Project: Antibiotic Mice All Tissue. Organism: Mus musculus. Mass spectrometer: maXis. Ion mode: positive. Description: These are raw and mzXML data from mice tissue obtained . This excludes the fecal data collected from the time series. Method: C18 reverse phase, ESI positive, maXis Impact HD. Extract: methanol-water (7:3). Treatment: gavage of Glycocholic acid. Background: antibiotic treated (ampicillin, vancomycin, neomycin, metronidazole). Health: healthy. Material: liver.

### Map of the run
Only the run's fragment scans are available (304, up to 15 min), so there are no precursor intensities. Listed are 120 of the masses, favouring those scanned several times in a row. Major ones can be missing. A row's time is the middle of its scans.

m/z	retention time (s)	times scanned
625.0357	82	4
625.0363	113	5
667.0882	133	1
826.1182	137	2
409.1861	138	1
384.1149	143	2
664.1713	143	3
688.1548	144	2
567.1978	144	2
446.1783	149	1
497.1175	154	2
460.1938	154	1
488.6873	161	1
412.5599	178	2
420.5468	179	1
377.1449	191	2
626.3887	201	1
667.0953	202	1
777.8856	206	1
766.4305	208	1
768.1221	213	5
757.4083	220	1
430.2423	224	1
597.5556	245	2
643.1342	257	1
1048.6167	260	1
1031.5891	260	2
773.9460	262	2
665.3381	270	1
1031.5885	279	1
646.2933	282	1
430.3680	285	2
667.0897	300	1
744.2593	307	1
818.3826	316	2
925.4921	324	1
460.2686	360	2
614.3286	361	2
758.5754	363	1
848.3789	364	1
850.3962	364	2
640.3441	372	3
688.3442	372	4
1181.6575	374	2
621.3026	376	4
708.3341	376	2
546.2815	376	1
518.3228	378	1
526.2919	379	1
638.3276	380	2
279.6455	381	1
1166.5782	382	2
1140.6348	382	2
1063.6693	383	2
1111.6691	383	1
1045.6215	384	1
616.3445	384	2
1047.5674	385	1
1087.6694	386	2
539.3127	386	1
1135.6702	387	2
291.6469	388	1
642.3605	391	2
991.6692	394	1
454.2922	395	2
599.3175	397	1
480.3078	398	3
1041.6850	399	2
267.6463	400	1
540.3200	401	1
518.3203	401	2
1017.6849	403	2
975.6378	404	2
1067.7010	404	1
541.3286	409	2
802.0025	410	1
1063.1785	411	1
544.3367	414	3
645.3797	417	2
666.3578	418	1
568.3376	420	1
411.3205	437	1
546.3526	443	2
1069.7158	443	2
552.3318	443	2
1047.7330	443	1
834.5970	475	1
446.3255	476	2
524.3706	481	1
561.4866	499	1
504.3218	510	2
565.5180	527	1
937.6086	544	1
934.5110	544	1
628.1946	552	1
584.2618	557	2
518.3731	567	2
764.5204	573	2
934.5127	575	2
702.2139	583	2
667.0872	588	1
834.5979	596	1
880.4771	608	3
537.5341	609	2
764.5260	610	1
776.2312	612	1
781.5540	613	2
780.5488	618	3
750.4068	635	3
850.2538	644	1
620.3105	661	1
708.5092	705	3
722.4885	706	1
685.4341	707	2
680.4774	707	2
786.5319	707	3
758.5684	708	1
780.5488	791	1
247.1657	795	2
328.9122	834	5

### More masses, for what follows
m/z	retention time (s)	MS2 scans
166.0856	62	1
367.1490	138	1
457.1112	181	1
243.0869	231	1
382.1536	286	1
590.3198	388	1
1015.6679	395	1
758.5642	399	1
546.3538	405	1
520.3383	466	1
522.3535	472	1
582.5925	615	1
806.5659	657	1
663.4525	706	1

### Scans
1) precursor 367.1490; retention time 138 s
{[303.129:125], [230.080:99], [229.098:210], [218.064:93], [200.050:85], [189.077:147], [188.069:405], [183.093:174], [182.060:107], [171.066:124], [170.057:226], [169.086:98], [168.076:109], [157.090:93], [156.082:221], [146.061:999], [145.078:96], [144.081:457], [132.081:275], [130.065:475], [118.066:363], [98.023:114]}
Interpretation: [M+H]+ of C17H22N2O7; probably 1-beta-D-Glucopyranosyl-L-tryptophan, NC(Cc1cn(C2OC(CO)C(O)C(O)C2O)c2ccccc12)C(=O)O or a near isomer. Class: Nucleoside and nucleotide analogues.
Structure candidates for C17H22N2O7 [M+H]+, most likely first:
1-beta-D-Glucopyranosyl-L-tryptophan, NC(Cc1cn(C2OC(CO)C(O)C(O)C2O)c2ccccc12)C(=O)O, p=0.33
Tryptophan 2-C-mannoside, NC(Cc1c(C2OC(CO)C(O)C(O)C2O)[nH]c2ccccc12)C(=O)O, p=0.25
NC(Cc1c[nH]c2ccccc12)C(=O)OC1C(O)OC(CO)C(O)C1O, p=0.05
O=C(O)C(Cc1c[nH]c2ccccc12)NC1OC(CO)C(O)C(O)C1O, p=0.03
something else, p=0.34
Peak formulas, by exact mass:
98.023: C4H4NO2+
118.066: C8H8N+
130.065: C9H8N+
132.081: C9H10N+
144.081: C10H10N+
146.061: C9H8NO+
156.082: C11H10N+
169.086: C9H13O3+
170.057: C8H10O4+•
182.060: C12H8NO+
229.098: C13H13N2O2+

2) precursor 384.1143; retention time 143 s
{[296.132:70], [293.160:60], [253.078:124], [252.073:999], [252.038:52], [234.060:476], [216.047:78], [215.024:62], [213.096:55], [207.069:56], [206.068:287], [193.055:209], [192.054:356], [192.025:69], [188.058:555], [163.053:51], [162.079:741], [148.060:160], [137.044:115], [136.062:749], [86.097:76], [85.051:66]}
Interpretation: Level 3: C14H17N5O8 | [M+H]+ | S-N6-succinyladenosine or isomer | O=C(O)CC(Nc1ncnc2c1ncn2C1OC(CO)C(O)C1O)C(=O)O. Belongs to Purine nucleosides.
Peak formulas, by exact mass:
136.062: C5H6N5+
148.060: C5H10NO4+
162.079: C9H10N2O+•
188.058: C10H8N2O2+•
206.068: C8H8N5O2+
234.060: C8H12NO7+
252.073: C9H10N5O4+

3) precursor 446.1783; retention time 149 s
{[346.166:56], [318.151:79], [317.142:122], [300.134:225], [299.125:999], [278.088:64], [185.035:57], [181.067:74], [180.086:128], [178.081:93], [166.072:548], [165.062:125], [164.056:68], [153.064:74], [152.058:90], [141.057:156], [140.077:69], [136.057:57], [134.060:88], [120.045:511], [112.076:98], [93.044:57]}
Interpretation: Likely Tetrahydrofolic acid, Nc1nc2c(c(=O)[nH]1)NC(CNc1ccc(C(=O)NC(CCC(=O)O)C(=O)O)cc1)CN2 (C19H23N7O6, [M+H]+). Class: Pteridines and derivatives.
Structure candidates for C19H23N7O6 [M+H]+, most likely first:
Tetrahydrofolic acid, Nc1nc2c(c(=O)[nH]1)NC(CNc1ccc(C(=O)NC(CCC(=O)O)C(=O)O)cc1)CN2, p=0.79
something else, p=0.21
Peak formulas, by exact mass:
93.044: C5H5N2+
112.076: C6H10NO+
120.045: C7H6NO+
134.060: C8H8NO+
141.057: C10H7N+•
278.088: C11H12N5O4+
300.134: C16H18N3O3+

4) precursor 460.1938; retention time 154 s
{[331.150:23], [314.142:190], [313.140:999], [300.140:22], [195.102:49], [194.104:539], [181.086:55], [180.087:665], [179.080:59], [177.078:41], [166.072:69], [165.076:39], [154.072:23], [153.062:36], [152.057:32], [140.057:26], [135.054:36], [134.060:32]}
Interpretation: Best structure, with high confidence: 5-methyltetrahydrofolic acid, CN1c2c(nc(N)[nH]c2=O)NCC1CNc1ccc(C(=O)NC(CCC(=O)O)C(=O)O)cc1 (C20H25N7O6, [M+H]+). Class: Pteridines and derivatives.
Structure candidates for C20H25N7O6 [M+H]+, most likely first:
5-methyltetrahydrofolic acid, CN1c2c(nc(N)[nH]c2=O)NCC1CNc1ccc(C(=O)NC(CCC(=O)O)C(=O)O)cc1, p=0.94
something else, p=0.06
Peak formulas, by exact mass:
181.086: C10H13O3+
194.104: C8H12N5O+
195.102: C11H15O3+

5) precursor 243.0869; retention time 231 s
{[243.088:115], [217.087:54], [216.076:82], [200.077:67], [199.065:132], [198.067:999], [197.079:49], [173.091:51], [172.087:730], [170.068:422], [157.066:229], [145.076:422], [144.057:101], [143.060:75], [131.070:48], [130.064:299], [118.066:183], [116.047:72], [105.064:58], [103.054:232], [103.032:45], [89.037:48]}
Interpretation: [M+H]+, C12H10N4O2, Cc1cc2nc3[nH]c(=O)[nH]c(=O)c3nc2cc1C, lumichrome [level 2] A positional isomer or stereoisomer could give the same spectrum. Belongs to Pteridines and derivatives.
Peak formulas, by exact mass:
103.054: C8H7+
118.066: C8H8N+
130.064: C9H8N+
143.060: C9H7N2+
145.076: C9H9N2+
172.087: C10H10N3+
198.067: C11H8N3O+
216.076: C11H10N3O2+
243.088: C12H11N4O2+ (precursor)

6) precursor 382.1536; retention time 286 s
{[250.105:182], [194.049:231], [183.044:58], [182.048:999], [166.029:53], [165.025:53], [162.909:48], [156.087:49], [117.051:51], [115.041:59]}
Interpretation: Likely CSc1nc(NCC=C(C)C)c2ncn(C3OC(CO)C(O)C3O)c2n1 (C16H23N5O4S, [M+H]+). Class: Purine nucleosides.
Structure candidates for C16H23N5O4S [M+H]+, most likely first:
CSc1nc(NCC=C(C)C)c2ncn(C3OC(CO)C(O)C3O)c2n1, p=0.71
CSc1nc2c(NCC=C(C)C)ncnc2n1C1OC(CO)C(O)C1O, p=0.04
something else, p=0.25
Peak formulas, by exact mass:
182.048: C5H12NO4S+
250.105: C11H14N4O3+•

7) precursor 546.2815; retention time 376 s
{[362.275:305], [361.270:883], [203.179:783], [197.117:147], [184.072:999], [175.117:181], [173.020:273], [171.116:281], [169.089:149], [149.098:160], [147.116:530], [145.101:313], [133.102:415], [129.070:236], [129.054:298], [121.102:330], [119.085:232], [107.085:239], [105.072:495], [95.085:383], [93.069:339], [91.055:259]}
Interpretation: A weak lead: LPS 20:4, C26H44NO9P, [M+H]+.
Peak formulas, by exact mass:
93.069: C7H9+
95.085: C7H11+
107.085: C8H11+
119.085: C9H11+
129.070: C10H9+
133.102: C10H13+
145.101: C11H13+
147.116: C11H15+
169.089: C12H11N+•
173.020: C3H10O6P+
197.117: C11H17O3+
203.179: C15H23+

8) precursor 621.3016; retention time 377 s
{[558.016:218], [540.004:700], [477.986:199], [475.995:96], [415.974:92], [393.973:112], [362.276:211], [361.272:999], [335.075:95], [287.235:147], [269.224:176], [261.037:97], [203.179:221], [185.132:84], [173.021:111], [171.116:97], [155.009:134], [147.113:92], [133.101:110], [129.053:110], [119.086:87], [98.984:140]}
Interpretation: Likely the lipid LPI 20:4 (C29H49O12P, [M+H]+).

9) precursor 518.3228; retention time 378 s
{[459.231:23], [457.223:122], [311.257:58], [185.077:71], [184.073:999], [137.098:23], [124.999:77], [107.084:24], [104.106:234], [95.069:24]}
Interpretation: Lipid: LPC 18:3 (C26H48NO7P, [M+H]+).
Peak formulas, by exact mass:
104.106: C5H14NO+
124.999: C2H6O4P+
311.257: C19H35O3+

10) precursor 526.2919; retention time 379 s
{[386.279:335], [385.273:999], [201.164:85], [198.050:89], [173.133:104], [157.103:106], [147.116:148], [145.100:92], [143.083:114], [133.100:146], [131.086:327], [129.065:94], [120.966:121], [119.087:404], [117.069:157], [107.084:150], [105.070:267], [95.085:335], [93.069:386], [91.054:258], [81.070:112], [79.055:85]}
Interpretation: LPE 22:6, C27H44NO7P, [M+H]+; lysophosphatidylethanolamine by its class-specific fragments.
Peak formulas, by exact mass:
79.055: C6H7+
81.070: C6H9+
91.054: C7H7+
93.069: C7H9+
95.085: C7H11+
105.070: C8H9+
117.069: C9H9+
131.086: C10H11+
133.100: C10H13+
145.100: C11H13+
147.116: C11H15+
173.133: C13H17+
201.164: C15H21+
385.273: C25H37O3+

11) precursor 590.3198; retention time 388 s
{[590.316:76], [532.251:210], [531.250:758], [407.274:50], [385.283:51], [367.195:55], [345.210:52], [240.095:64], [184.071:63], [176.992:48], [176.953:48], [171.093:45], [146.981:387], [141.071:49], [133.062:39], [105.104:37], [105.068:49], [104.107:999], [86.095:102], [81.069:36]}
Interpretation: A weak lead: LPC 22:6, C30H50NO7P, [M+Na]+.
Peak formulas, by exact mass:
104.107: C5H14NO+
141.071: C11H9+
146.981: C2H5NaO4P+
176.992: C3H7NaO5P+
531.250: C27H41NaO7P+
590.316: C30H50NNaO7P+ (precursor)

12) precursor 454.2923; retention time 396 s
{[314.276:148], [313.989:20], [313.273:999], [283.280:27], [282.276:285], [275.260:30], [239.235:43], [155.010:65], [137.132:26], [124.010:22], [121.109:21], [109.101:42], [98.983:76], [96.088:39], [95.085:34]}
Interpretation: Lipid: LPE 16:0 (C21H44NO7P, [M+H]+). Branching and the place of the chain on the backbone are not determined.
Peak formulas, by exact mass:
98.983: H4O4P+
109.101: C8H13+
155.010: C3H8O5P+
313.273: C19H37O3+

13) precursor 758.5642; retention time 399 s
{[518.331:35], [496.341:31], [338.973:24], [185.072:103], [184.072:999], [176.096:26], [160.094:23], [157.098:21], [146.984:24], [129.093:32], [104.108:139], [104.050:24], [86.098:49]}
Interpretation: Lipid PC 34:2 (C42H80NO8P, [M+H]+); chains and positions are not fixed.
Peak formulas, by exact mass:
104.108: C5H14NO+

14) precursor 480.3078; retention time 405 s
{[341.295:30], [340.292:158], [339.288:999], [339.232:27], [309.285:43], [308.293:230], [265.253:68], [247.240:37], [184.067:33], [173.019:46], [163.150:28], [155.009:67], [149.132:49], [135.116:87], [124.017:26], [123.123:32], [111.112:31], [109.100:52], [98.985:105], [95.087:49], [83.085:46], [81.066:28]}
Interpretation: Lipid: LPE 18:1 (C23H46NO7P, [M+H]+). The chain is known only by its carbons and double bonds.
Peak formulas, by exact mass:
83.085: C6H11+
149.132: C11H17+
265.253: C18H33O+

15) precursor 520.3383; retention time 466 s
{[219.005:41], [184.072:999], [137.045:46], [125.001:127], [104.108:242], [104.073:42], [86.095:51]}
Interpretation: [M+H]+ of LPC 18:2, C26H50NO7P (rule-based lipid annotation).
Peak formulas, by exact mass:
219.005: C7H8O6P+

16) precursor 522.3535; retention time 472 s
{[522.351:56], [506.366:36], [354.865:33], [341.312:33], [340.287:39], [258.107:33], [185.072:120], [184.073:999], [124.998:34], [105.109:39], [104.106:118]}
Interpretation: LPC 18:1, C26H52NO7P, [M+H]+; lysophosphatidylcholine by its class-specific fragments. Double-bond position and branching are not determined.

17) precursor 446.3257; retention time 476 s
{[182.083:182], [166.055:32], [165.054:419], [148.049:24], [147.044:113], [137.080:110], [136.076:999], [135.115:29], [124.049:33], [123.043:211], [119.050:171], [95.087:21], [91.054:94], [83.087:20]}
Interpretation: C27H43NO4, seen as [M+H]+: FA 18:1 amide of tyrosine. Class: N-acyl amide.
Peak formulas, by exact mass:
91.054: C7H7+
119.050: C8H7O+
123.043: C7H7O2+
136.076: C8H10NO+
147.044: C9H7O2+
165.054: C9H9O3+

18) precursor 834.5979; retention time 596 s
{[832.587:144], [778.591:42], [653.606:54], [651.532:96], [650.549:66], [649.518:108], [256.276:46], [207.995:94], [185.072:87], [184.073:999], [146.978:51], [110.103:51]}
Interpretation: Lipid PC 40:6 (C48H84NO8P, [M+H]+); chains and positions are not fixed.
Peak formulas, by exact mass:
653.606: C41H81O5+

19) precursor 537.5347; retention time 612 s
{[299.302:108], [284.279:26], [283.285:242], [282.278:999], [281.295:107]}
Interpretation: Tentatively N-[2-(hexadecanoylamino)ethyl]hexadecanamide, CCCCCCCCCCCCCCCC(=O)NCCNC(=O)CCCCCCCCCCCCCCC or a related isomer (C34H68N2O2, [M+H]+). Class: Fatty Acyls.
Peak formulas, by exact mass:
281.295: C18H37N2+
282.278: C18H36NO+

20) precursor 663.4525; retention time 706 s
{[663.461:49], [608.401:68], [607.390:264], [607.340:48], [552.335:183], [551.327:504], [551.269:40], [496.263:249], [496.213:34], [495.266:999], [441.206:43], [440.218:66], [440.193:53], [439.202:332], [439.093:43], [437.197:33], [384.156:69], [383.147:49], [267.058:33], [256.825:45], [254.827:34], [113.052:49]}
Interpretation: Likely Tris(2,4-di-tert-butylphenyl)phosphate, CC(C)(C)c1ccc(OP(=O)(Oc2ccc(C(C)(C)C)cc2C(C)(C)C)Oc2ccc(C(C)(C)C)cc2C(C)(C)C)c(C(C)(C)C)c1 (C42H63O4P, [M+H]+). Class: Organic phosphoric acids and derivatives.
Structure candidates for C42H63O4P [M+H]+, most likely first:
Tris(2,4-di-tert-butylphenyl)phosphate, CC(C)(C)c1ccc(OP(=O)(Oc2ccc(C(C)(C)C)cc2C(C)(C)C)Oc2ccc(C(C)(C)C)cc2C(C)(C)C)c(C(C)(C)C)c1, p=0.82
something else, p=0.18
Peak formulas, by exact mass:
439.202: C26H32O4P+
495.266: C30H40O4P+
551.327: C34H48O4P+
552.335: C34H49O4P+•
607.390: C38H56O4P+
663.461: C42H64O4P+ (precursor)

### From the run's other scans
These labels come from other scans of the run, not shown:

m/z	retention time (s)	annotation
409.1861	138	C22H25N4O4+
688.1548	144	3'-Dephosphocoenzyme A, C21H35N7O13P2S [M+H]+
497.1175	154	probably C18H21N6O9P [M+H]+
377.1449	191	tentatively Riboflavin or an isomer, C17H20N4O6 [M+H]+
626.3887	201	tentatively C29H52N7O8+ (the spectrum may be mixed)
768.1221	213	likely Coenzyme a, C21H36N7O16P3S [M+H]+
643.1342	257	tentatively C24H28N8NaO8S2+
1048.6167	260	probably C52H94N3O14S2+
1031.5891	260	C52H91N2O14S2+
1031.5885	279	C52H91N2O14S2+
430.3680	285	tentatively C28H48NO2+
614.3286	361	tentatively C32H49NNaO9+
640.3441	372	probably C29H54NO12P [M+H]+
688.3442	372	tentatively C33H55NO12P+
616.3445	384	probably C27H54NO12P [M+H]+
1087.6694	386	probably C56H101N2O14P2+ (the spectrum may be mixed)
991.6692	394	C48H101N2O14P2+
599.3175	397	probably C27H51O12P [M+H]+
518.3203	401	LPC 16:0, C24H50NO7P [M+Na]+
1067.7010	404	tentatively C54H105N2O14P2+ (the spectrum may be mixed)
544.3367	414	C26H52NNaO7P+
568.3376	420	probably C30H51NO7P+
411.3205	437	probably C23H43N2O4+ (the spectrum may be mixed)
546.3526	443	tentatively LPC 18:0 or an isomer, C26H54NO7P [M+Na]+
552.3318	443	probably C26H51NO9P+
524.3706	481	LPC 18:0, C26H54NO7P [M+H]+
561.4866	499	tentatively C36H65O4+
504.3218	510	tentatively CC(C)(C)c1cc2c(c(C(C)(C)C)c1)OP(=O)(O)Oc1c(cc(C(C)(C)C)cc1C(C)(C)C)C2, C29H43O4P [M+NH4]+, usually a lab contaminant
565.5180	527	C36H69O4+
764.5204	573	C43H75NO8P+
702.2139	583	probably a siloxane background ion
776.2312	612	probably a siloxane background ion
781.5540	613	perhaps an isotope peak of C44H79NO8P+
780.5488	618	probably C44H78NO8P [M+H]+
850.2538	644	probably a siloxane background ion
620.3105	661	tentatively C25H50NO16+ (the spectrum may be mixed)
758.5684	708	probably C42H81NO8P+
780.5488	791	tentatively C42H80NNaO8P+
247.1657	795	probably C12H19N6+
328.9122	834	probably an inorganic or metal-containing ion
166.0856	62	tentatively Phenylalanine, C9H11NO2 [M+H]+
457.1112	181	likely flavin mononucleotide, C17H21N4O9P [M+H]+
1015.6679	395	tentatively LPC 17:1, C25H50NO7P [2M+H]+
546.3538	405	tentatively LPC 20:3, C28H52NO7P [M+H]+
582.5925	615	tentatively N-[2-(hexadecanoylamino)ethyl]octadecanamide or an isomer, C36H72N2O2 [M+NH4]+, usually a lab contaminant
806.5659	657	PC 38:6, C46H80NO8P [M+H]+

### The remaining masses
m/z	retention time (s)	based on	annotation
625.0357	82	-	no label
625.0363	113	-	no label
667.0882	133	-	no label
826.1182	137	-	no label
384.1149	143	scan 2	tentatively S-N6-succinyladenosine or an isomer, C14H17N5O8 [M+H]+
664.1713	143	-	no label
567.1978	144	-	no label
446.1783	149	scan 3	likely Tetrahydrofolic acid, C19H23N7O6 [M+H]+
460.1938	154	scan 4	5-methyltetrahydrofolic acid, C20H25N7O6 [M+H]+
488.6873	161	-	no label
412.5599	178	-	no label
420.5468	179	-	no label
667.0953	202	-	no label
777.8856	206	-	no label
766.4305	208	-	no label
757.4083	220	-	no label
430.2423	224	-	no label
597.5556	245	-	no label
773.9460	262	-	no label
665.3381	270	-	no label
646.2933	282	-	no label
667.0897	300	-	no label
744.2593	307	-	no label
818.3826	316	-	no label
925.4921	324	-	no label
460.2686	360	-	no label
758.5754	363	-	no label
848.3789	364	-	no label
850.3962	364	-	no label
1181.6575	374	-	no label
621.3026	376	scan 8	likely LPI 20:4, C29H49O12P [M+H]+
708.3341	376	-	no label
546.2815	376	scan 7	tentatively LPS 20:4, C26H44NO9P [M+H]+
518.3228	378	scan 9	LPC 18:3, C26H48NO7P [M+H]+
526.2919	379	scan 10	LPE 22:6, C27H44NO7P [M+H]+
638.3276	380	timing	probably [M+NH4]+ of the molecule that gives 621.3026 (likely LPI 20:4)
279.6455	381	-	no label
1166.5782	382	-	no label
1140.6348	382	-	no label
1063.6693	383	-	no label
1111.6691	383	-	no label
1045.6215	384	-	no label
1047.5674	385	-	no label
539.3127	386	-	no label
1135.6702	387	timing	probably [2M+H]+ of the molecule that gives 590.3198 (tentatively LPC 22:6)
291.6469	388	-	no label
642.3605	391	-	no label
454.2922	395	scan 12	LPE 16:0, C21H44NO7P [M+H]+
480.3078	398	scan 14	LPE 18:1, C23H46NO7P [M+H]+
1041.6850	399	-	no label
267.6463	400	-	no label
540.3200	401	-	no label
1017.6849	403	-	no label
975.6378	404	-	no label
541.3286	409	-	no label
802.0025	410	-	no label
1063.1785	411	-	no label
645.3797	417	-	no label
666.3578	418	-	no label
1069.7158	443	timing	probably [2M+Na]+ of the molecule that gives 546.3526 (tentatively LPC 18:0 or an isomer)
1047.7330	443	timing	probably [2M+H]+ of the molecule that gives 546.3526 (tentatively LPC 18:0 or an isomer)
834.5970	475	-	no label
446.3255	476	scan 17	putatively FA 18:1 amide of tyrosine, C27H43NO4 [M+H]+
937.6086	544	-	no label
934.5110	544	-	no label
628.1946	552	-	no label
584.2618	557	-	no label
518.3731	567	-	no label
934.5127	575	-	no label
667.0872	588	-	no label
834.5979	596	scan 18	PC 40:6, C48H84NO8P [M+H]+
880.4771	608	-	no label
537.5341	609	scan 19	tentatively N-[2-(hexadecanoylamino)ethyl]hexadecanamide or an isomer, C34H68N2O2 [M+H]+, usually a lab contaminant
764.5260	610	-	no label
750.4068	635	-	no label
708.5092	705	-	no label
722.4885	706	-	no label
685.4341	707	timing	probably [M+Na]+ of the molecule that gives 663.4525 (likely Tris(2,4-di-tert-butylphenyl)phosphate), usually a lab contaminant
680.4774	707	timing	probably [M+NH4]+ of the molecule that gives 663.4525 (likely Tris(2,4-di-tert-butylphenyl)phosphate), usually a lab contaminant
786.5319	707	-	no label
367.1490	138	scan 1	likely 1-beta-D-Glucopyranosyl-L-tryptophan or an isomer, C17H22N2O7 [M+H]+
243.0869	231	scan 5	putatively lumichrome, C12H10N4O2 [M+H]+
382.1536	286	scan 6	likely CSc1nc(NCC=C(C)C)c2ncn(C3OC(CO)C(O)C3O)c2n1, C16H23N5O4S [M+H]+
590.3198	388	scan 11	tentatively LPC 22:6, C30H50NO7P [M+Na]+
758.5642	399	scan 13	PC 34:2, C42H80NO8P [M+H]+
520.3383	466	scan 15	LPC 18:2, C26H50NO7P [M+H]+
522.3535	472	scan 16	LPC 18:1, C26H52NO7P [M+H]+
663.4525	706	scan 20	likely Tris(2,4-di-tert-butylphenyl)phosphate, C42H63O4P [M+H]+, usually a lab contaminant

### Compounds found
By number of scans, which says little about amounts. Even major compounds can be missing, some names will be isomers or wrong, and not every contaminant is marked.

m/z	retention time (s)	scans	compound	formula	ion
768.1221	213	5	likely Coenzyme a	C21H36N7O16P3S	[M+H]+
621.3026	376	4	likely LPI 20:4	C29H49O12P	[M+H]+
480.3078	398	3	LPE 18:1	C23H46NO7P	[M+H]+
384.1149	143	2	tentatively S-N6-succinyladenosine or an isomer	C14H17N5O8	[M+H]+
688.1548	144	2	3'-Dephosphocoenzyme A	C21H35N7O13P2S	[M+H]+
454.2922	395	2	LPE 16:0	C21H44NO7P	[M+H]+
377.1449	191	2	tentatively Riboflavin or an isomer	C17H20N4O6	[M+H]+
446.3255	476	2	putatively FA 18:1 amide of tyrosine	C27H43NO4	[M+H]+
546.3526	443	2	tentatively LPC 18:0 or an isomer	C26H54NO7P	[M+Na]+
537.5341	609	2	tentatively N-[2-(hexadecanoylamino)ethyl]hexadecanamide or an isomer, usually a lab contaminant	C34H68N2O2	[M+H]+
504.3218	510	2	tentatively CC(C)(C)c1cc2c(c(C(C)(C)C)c1)OP(=O)(O)Oc1c(cc(C(C)(C)C)cc1C(C)(C)C)C2, usually a lab contaminant	C29H43O4P	[M+NH4]+
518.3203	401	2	LPC 16:0	C24H50NO7P	[M+Na]+
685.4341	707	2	likely Tris(2,4-di-tert-butylphenyl)phosphate, usually a lab contaminant	C42H63O4P	probably [M+Na]+
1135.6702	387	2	tentatively LPC 22:6	C30H50NO7P	probably [2M+H]+
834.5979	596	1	PC 40:6	C48H84NO8P	[M+H]+
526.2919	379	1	LPE 22:6	C27H44NO7P	[M+H]+
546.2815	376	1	tentatively LPS 20:4	C26H44NO9P	[M+H]+
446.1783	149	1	likely Tetrahydrofolic acid	C19H23N7O6	[M+H]+
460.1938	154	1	5-methyltetrahydrofolic acid	C20H25N7O6	[M+H]+
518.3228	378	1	LPC 18:3	C26H48NO7P	[M+H]+
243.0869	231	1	putatively lumichrome	C12H10N4O2	[M+H]+
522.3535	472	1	LPC 18:1	C26H52NO7P	[M+H]+
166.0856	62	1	tentatively Phenylalanine	C9H11NO2	[M+H]+
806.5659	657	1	PC 38:6	C46H80NO8P	[M+H]+
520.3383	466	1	LPC 18:2	C26H50NO7P	[M+H]+
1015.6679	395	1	tentatively LPC 17:1	C25H50NO7P	[2M+H]+
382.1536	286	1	likely CSc1nc(NCC=C(C)C)c2ncn(C3OC(CO)C(O)C3O)c2n1	C16H23N5O4S	[M+H]+
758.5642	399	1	PC 34:2	C42H80NO8P	[M+H]+
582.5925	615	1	tentatively N-[2-(hexadecanoylamino)ethyl]octadecanamide or an isomer, usually a lab contaminant	C36H72N2O2	[M+NH4]+
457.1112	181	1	likely flavin mononucleotide	C17H21N4O9P	[M+H]+
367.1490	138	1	likely 1-beta-D-Glucopyranosyl-L-tryptophan or an isomer	C17H22N2O7	[M+H]+
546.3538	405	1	tentatively LPC 20:3	C28H52NO7P	[M+H]+